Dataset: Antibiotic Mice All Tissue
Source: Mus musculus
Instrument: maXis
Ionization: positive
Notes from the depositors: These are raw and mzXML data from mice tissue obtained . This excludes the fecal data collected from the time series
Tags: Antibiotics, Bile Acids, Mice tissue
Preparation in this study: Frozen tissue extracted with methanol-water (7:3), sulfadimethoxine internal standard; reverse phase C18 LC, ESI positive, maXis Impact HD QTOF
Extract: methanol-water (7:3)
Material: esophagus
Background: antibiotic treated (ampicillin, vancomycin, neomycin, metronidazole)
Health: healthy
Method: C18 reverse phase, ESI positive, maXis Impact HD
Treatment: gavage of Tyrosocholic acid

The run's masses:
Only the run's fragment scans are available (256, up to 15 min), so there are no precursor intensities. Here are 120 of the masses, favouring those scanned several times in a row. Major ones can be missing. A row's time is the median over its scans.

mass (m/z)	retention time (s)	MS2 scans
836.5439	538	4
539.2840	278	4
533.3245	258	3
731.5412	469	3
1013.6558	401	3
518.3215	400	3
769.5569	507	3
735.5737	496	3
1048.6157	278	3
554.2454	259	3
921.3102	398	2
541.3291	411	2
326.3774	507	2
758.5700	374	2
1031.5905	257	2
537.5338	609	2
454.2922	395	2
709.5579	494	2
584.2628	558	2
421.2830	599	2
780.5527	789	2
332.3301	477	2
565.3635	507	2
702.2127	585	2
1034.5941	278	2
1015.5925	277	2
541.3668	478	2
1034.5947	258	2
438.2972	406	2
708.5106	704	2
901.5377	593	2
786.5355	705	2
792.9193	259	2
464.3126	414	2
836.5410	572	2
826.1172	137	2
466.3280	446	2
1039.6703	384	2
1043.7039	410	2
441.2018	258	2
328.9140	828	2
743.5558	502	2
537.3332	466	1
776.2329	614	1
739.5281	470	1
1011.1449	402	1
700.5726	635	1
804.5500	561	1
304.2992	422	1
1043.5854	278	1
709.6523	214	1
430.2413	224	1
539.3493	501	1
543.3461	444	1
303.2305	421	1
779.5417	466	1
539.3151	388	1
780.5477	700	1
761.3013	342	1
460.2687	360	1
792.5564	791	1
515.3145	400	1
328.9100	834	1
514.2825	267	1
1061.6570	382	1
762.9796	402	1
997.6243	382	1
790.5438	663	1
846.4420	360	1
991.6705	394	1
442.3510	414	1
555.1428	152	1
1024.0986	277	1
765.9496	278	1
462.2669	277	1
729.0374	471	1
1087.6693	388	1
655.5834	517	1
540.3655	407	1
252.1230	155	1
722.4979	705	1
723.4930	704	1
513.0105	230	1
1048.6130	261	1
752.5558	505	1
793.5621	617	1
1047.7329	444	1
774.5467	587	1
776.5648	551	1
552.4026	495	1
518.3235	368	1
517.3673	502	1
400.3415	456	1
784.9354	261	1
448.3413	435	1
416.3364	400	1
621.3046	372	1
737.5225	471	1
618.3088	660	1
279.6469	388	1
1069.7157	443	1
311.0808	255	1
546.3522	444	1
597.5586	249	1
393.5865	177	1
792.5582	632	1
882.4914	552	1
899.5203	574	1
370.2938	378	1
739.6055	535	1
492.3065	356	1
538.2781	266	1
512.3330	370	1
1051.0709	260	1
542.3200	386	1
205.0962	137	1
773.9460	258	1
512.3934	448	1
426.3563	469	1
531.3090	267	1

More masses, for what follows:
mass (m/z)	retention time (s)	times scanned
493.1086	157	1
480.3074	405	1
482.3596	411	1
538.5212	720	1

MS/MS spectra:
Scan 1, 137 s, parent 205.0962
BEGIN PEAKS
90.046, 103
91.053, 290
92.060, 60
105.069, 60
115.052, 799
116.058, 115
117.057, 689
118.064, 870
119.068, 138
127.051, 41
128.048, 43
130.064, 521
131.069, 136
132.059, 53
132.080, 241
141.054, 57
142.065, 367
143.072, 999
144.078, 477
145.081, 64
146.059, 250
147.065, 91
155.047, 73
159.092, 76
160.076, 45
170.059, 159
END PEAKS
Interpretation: Neutral formula C11H12N2O2 ([M+H]+); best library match Tryptophan, SMILES c1ccc2c(CC(N)C(=O)O)c[nH]c2c1. Belongs to Organoheterocyclic compounds > Indoles and derivatives.
Annotated peaks: 170.059 = C11H8NO+ (loss of H2O + NH3); 159.092 = C10H11N2+ tryptophan immonium; 146.059 = C9H8NO+ (loss of C2H5NO); 143.072 = C10H9N+•; 142.065 = C10H8N+ (loss of CH5NO2); 132.080 = C9H10N+ from *Cc1c[nH]c2ccccc12; 130.064 = C9H8N+ indolylmethyl (quinolinium); 118.064 = C8H8N+ from *c1c[nH]c2ccccc12; 117.057 = C8H7N+•; 105.069 = C8H9+; 91.053 = C7H7+

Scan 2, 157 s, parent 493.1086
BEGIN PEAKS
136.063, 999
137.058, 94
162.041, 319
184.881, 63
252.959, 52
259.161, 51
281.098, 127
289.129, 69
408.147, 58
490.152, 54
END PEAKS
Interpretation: [M+H]+ of C15H21N6O11P, probably N(6)-threonylcarbamoyladenine 5'-monophosphate, CC(O)C(NC(=O)Nc1ncnc2c1ncn2C1OC(COP(=O)(O)O)C(O)C1O)C(=O)O. (p = 0.74).
Chance of each structure for C15H21N6O11P [M+H]+: 0.74 N(6)-threonylcarbamoyladenine 5'-monophosphate, CC(O)C(NC(=O)Nc1ncnc2c1ncn2C1OC(COP(=O)(O)O)C(O)C1O)C(=O)O; 0.26 none of these

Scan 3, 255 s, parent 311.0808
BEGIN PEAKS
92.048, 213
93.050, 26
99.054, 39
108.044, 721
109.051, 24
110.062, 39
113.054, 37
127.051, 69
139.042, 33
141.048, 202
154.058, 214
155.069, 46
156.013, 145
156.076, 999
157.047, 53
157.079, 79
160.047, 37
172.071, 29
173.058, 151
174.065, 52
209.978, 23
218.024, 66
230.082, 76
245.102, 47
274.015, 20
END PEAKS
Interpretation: [M+H]+ of Sulfadimethoxine (C12H14N4O4S); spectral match. COc1cc(NS(=O)(=O)c2ccc(N)cc2)nc(OC)n1 The spectrum does not separate it from Sulfadoxine (COc1ncnc(NS(=O)(=O)c2ccc(N)cc2)c1OC).
Annotated peaks: 245.102 = C12H13N4O2+ (loss of H2O2S); 156.076 = C6H10N3O2+; 155.069 = C8H11O3+; 141.048 = C6H9N2S+; 108.044 = C6H6NO+; 99.054 = C4H7N2O+; 92.048 = C6H6N+

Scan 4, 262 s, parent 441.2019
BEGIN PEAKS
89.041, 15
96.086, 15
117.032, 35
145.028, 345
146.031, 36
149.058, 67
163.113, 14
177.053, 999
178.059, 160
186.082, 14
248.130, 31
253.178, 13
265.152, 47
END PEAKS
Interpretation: C24H28N2O6, [M+H]+: Diferuloyl putrescine or an isomer (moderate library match). COc1cc(C=CC(=O)NCCCCNC(=O)C=Cc2ccc(O)c(OC)c2)ccc1O. Compound class: Benzenoids / Phenols.
Annotated peaks: 177.053 = C10H9O3+; 149.058 = C9H9O2+; 145.028 = C9H5O2+; 117.032 = C8H5O+

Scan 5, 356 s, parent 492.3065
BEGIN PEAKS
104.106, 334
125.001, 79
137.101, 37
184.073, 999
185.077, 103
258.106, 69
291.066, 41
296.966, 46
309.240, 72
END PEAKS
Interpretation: LPC 16:2, C24H46NO7P, [M+H]+; lysophosphatidylcholine by its class-specific fragments. Double-bond position and branching are not determined.
Annotated peaks: 309.240 = C19H33O3+; 104.106 = C5H14NO+

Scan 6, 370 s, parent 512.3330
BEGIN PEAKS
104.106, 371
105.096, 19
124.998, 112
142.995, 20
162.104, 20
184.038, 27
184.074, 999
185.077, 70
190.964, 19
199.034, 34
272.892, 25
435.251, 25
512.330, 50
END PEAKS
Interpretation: A weak lead: LPC 16:0;O, C24H50NO8P, [M+H]+. A better scan would help confirm this. (p = 0.77).
Annotated peaks: 512.330 = C24H51NO8P+ (precursor); 104.106 = C5H14NO+

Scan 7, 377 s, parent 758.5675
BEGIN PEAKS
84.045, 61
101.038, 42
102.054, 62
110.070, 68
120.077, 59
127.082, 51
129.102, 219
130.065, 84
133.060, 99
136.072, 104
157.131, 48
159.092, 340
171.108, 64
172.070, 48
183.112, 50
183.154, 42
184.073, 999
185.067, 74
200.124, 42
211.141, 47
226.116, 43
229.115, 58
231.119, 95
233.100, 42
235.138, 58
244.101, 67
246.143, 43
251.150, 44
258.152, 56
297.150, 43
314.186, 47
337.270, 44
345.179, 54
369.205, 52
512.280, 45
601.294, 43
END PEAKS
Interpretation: Fragments are those of a phosphatidylcholine. Mass fits PC 34:2, C42H80NO8P, as [M+H]+.
Annotated peaks: 345.179 = C17H30O5P+; 337.270 = C21H37O3+; 314.186 = C16H29NO3P+; 130.065 = C9H8N+; 102.054 = C4H8NO2+; 101.038 = C8H5+

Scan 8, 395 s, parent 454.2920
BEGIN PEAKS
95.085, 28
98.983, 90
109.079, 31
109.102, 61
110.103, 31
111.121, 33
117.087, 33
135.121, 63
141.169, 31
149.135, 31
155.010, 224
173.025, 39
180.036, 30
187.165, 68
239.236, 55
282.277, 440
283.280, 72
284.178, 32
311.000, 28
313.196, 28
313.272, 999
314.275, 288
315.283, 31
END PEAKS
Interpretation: Fragments are those of a lysophosphatidylethanolamine. Mass fits LPE 16:0, C21H44NO7P, as [M+H]+. Branching and the place of the chain on the backbone are not determined.
Annotated peaks: 313.272 = C19H37O3+; 282.277 = C18H36NO+; 239.236 = C16H31O+; 155.010 = C3H8O5P+; 109.102 = C8H13+; 98.983 = H4O4P+

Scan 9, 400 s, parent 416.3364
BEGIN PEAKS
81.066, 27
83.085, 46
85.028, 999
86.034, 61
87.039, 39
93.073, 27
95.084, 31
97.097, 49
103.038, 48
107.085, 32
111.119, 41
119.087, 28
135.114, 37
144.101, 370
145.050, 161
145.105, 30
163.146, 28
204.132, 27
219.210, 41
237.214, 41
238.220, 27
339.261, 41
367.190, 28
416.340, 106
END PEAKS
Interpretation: CAR 16:0;O, C23H45NO5, [M+H]+; acylcarnitine by its class-specific fragments.
Annotated peaks: 416.340 = C23H46NO5+ (precursor); 219.210 = C16H27+; 145.050 = C6H9O4+; 144.101 = C7H14NO2+; 103.038 = C4H7O3+; 85.028 = C4H5O2+; 83.085 = C6H11+

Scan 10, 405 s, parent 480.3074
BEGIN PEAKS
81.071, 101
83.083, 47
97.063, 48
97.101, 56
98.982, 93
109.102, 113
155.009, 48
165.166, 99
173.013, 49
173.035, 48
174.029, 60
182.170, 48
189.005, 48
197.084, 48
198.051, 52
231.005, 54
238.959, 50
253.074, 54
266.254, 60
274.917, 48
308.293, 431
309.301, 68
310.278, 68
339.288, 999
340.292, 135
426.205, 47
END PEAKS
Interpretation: Lipid: LPE 18:1 (C23H46NO7P, [M+H]+). The chain is known only by its carbons and double bonds.
Annotated peaks: 339.288 = C21H39O3+; 308.293 = C20H38NO+; 198.051 = C5H13NO5P+; 173.035 = C7H10O3P+; 155.009 = C3H8O5P+; 109.102 = C8H13+; 97.101 = C7H13+; 97.063 = C6H9O+

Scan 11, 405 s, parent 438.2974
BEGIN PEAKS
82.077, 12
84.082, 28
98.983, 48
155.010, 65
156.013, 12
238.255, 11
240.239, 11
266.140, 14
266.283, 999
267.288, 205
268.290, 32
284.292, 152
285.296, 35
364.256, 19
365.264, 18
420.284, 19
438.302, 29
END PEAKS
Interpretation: Tentative: LPE O-16:1 (C21H44NO6P, [M+H]+). Class: ether lysophosphatidylethanolamine.
Annotated peaks: 420.284 = C21H43NO5P+ (loss of H2O); 284.292 = C18H38NO+; 266.283 = C18H36N+; 155.010 = C3H8O5P+; 98.983 = H4O4P+

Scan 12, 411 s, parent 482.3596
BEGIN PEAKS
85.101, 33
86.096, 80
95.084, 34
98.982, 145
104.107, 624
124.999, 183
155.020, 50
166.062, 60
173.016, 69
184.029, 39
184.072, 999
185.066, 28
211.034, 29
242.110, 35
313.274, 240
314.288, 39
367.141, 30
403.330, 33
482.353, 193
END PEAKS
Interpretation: A weak lead: PC O-16:0, C24H52NO6P, [M+H]+. (p = 0.63).
Annotated peaks: 482.353 = C24H53NO6P+ (precursor); 313.274 = C19H37O3+; 166.062 = C5H13NO3P+; 124.999 = C2H6O4P+; 104.107 = C5H14NO+; 86.096 = C5H12N+

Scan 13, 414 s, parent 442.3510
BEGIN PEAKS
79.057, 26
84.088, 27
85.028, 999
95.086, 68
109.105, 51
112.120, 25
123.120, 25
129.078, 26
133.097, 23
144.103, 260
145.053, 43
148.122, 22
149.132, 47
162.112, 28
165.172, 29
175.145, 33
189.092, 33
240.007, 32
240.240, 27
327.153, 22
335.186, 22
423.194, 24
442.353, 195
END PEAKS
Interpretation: Lipid: CAR 18:1;O (C25H47NO5, [M+H]+). Only the carbons, unsaturation and extra oxygens of the chain are known.
Annotated peaks: 442.353 = C25H48NO5+ (precursor); 149.132 = C11H17+; 85.028 = C4H5O2+

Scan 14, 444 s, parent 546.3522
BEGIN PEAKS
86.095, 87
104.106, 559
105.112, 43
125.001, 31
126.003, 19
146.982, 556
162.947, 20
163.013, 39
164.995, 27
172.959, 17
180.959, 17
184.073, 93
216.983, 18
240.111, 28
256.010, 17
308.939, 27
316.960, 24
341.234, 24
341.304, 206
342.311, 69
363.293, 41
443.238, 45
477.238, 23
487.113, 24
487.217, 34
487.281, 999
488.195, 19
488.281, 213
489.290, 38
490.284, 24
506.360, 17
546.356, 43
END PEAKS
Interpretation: C26H54NO7P, [M+Na]+: LPC 18:0 or an isomer (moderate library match). Branching and the place of the chain on the backbone are not determined.
Annotated peaks: 546.356 = C26H54NNaO7P+ (precursor); 487.281 = C23H45NaO7P+ (loss of C3H9N); 341.304 = C21H41O3+; 146.982 = C2H5NaO4P+; 104.106 = C5H14NO+

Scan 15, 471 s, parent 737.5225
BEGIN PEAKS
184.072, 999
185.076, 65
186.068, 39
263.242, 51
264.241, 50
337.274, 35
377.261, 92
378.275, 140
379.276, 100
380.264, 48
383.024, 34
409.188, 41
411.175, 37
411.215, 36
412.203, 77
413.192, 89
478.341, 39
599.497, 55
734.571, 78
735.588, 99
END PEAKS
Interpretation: Likely the lipid SM 36:6;O3 (C41H73N2O7P, [M+H]+). A better scan would help confirm this. (p = 0.71).
Annotated peaks: 409.188 = C20H30N2O5P+

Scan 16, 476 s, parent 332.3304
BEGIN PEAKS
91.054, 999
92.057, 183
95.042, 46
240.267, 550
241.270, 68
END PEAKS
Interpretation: Benzyl-dimethyl-tetradecylammonium, CCCCCCCCCCCCCC[N+](C)(C)Cc1ccccc1 or a close isomer (C23H42N, [M]+). (p = 0.95). Likely class: Benzene and substituted derivatives.
Chance of each structure for C23H42N [M]+: 0.48 Benzyl-dimethyl-tetradecylammonium, CCCCCCCCCCCCCC[N+](C)(C)Cc1ccccc1; 0.52 none of these
Annotated peaks: 240.267 = C16H34N+ (loss of C7H8); 91.054 = C7H7+

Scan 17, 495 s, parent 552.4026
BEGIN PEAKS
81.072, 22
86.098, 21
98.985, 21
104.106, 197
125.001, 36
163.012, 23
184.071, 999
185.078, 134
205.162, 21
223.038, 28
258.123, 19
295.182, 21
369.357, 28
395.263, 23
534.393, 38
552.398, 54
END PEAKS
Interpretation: LPC 20:0, C28H58NO7P, [M+H]+; lysophosphatidylcholine by its class-specific fragments. Branching and the place of the chain on the backbone are not determined.
Annotated peaks: 552.398 = C28H59NO7P+ (precursor); 104.106 = C5H14NO+

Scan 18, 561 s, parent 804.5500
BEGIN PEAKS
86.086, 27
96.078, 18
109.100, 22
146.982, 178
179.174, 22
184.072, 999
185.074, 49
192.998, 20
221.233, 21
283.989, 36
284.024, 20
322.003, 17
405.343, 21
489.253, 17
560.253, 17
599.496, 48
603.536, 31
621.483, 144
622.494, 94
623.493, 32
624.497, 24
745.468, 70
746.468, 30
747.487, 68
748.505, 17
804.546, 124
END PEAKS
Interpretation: [M+H]+ of PC 38:7, C46H78NO8P. (p = 0.92).
Annotated peaks: 804.546 = C46H79NO8P+ (precursor); 747.487 = C43H72O8P+ (loss of C3H7N)

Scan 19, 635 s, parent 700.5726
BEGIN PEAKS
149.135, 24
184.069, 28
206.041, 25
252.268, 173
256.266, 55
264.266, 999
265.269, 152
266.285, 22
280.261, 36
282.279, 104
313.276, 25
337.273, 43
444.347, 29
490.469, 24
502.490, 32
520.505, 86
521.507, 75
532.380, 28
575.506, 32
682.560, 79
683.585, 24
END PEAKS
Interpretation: The fragments point to hexosylceramide: HexCer 18:1;O2/16:0, C40H77NO8, [M+H]+. Double-bond positions are not determined.
Annotated peaks: 682.560 = C40H76NO7+ (loss of H2O); 521.507 = C38H65+; 520.505 = C34H66NO2+; 337.273 = C21H37O3+; 282.279 = C18H36NO+; 264.266 = C18H34N+; 252.268 = C17H34N+

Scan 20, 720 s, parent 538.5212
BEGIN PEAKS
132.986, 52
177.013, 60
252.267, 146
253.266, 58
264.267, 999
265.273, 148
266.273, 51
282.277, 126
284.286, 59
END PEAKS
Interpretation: [M+H]+ of Cer 18:1;O2/16:0, C34H67NO3 (rule-based lipid annotation). Double-bond positions are not determined.
Annotated peaks: 282.277 = C18H36NO+; 264.267 = C18H34N+; 252.267 = C17H34N+

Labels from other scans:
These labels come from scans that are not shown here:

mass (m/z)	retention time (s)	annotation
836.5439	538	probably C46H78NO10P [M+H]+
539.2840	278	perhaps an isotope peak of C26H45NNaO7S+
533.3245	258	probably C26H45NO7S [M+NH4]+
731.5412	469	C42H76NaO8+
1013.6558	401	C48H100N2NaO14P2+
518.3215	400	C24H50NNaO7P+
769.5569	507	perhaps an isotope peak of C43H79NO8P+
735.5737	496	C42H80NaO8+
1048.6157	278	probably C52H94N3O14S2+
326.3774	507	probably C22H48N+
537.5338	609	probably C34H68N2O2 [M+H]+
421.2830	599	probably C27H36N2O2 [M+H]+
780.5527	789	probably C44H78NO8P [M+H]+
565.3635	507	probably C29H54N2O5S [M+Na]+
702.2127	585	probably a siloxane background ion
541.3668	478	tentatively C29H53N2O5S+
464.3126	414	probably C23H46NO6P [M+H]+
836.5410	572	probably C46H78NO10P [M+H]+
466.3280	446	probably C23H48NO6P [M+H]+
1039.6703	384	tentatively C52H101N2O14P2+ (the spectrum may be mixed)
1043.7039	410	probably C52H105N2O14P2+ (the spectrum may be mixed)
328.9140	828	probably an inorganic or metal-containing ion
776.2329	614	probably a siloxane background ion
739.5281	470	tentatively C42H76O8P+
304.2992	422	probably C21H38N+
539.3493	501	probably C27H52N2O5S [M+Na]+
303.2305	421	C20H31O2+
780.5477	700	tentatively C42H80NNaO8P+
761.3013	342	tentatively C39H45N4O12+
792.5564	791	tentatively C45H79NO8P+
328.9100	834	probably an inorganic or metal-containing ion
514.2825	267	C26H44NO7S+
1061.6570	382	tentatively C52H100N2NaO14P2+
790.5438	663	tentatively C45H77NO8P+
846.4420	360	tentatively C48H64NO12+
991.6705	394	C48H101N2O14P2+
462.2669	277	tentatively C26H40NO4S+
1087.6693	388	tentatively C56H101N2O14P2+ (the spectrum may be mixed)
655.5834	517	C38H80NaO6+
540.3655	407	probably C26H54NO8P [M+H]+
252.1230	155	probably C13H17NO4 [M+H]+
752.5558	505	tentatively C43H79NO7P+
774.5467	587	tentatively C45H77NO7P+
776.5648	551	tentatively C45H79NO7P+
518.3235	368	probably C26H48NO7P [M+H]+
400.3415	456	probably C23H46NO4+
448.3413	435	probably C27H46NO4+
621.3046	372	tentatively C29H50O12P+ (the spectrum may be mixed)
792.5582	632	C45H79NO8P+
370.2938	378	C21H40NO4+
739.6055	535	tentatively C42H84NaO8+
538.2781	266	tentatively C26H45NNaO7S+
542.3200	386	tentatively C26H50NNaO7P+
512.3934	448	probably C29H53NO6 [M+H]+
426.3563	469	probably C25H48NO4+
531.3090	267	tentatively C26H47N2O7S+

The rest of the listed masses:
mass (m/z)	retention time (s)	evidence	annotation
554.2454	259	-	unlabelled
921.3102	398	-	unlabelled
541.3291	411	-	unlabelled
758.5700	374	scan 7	PC 34:2, C42H80NO8P [M+H]+
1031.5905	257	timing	probably [2M+H]+ of the molecule that gives 533.3245 (C26H45NO7S)
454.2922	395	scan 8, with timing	LPE 16:0, C21H44NO7P [M+H]+, though it may just be [M+K]+ of the molecule that gives 416.3364 (CAR 16:0;O)
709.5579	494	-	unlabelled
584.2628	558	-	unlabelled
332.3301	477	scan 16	Benzyl-dimethyl-tetradecylammonium or an isomer, C23H42N [M]+, usually a lab contaminant
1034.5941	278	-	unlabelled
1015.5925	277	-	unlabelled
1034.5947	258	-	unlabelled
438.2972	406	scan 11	tentatively LPE O-16:1 or an isomer, C21H44NO6P [M+H]+
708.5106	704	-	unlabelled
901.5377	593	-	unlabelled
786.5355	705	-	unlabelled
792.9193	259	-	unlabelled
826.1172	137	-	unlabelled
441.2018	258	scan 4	tentatively Diferuloyl putrescine or an isomer, C24H28N2O6 [M+H]+
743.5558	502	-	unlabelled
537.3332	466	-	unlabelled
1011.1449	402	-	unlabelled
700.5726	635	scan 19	HexCer 18:1;O2/16:0, C40H77NO8 [M+H]+
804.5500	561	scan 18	PC 38:7, C46H78NO8P [M+H]+
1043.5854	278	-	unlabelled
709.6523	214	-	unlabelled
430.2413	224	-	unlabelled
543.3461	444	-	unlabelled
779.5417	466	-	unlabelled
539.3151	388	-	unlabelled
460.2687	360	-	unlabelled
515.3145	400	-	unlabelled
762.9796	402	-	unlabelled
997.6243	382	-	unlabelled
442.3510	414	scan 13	CAR 18:1;O, C25H47NO5 [M+H]+
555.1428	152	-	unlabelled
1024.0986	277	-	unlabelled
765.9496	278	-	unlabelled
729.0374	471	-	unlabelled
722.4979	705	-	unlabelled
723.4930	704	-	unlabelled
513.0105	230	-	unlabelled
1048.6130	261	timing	probably [2M+NH4]+ of the molecule that gives 533.3245 (C26H45NO7S)
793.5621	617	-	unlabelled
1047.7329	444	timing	probably [2M+H]+ of the molecule that gives 546.3522 (tentatively LPC 18:0 or an isomer)
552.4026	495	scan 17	LPC 20:0, C28H58NO7P [M+H]+
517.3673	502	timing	probably [M+H]+ of the molecule that gives 539.3493 (C27H52N2O5S)
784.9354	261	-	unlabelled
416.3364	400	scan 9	CAR 16:0;O, C23H45NO5 [M+H]+
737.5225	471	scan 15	likely SM 36:6;O3, C41H73N2O7P [M+H]+
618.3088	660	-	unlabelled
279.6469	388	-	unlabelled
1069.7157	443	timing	probably [2M+Na]+ of the molecule that gives 546.3522 (tentatively LPC 18:0 or an isomer)
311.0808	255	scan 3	putatively Sulfadimethoxine or an isomer, C12H14N4O4S [M+H]+, often an added standard
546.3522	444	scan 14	tentatively LPC 18:0 or an isomer, C26H54NO7P [M+Na]+
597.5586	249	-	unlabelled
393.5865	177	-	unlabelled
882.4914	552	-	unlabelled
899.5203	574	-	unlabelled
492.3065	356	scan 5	LPC 16:2, C24H46NO7P [M+H]+
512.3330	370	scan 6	tentatively LPC 16:0;O, C24H50NO8P [M+H]+
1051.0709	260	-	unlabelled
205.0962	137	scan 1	putatively Tryptophan, C11H12N2O2 [M+H]+
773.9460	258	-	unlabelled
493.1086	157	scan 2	likely N(6)-threonylcarbamoyladenine 5'-monophosphate, C15H21N6O11P [M+H]+
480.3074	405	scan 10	LPE 18:1, C23H46NO7P [M+H]+
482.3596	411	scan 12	tentatively PC O-16:0, C24H52NO6P [M+H]+
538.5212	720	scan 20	Cer 18:1;O2/16:0, C34H67NO3 [M+H]+

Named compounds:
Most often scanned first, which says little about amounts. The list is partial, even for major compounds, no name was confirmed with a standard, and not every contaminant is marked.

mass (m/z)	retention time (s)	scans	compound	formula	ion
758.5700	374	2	PC 34:2	C42H80NO8P	[M+H]+
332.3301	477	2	Benzyl-dimethyl-tetradecylammonium or an isomer, usually a lab contaminant	C23H42N	[M]+
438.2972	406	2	tentatively LPE O-16:1 or an isomer	C21H44NO6P	[M+H]+
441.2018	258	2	tentatively Diferuloyl putrescine or an isomer	C24H28N2O6	[M+H]+
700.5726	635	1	HexCer 18:1;O2/16:0	C40H77NO8	[M+H]+
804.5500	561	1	PC 38:7	C46H78NO8P	[M+H]+
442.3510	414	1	CAR 18:1;O	C25H47NO5	[M+H]+
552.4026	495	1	LPC 20:0	C28H58NO7P	[M+H]+
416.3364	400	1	CAR 16:0;O	C23H45NO5	[M+H]+
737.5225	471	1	likely SM 36:6;O3	C41H73N2O7P	[M+H]+
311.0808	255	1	putatively Sulfadimethoxine or an isomer, often an added standard	C12H14N4O4S	[M+H]+
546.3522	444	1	tentatively LPC 18:0 or an isomer	C26H54NO7P	[M+Na]+
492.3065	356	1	LPC 16:2	C24H46NO7P	[M+H]+
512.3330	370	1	tentatively LPC 16:0;O	C24H50NO8P	[M+H]+
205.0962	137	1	putatively Tryptophan	C11H12N2O2	[M+H]+
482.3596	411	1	tentatively PC O-16:0	C24H52NO6P	[M+H]+
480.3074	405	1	LPE 18:1	C23H46NO7P	[M+H]+
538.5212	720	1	Cer 18:1;O2/16:0	C34H67NO3	[M+H]+
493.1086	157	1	likely N(6)-threonylcarbamoyladenine 5'-monophosphate	C15H21N6O11P	[M+H]+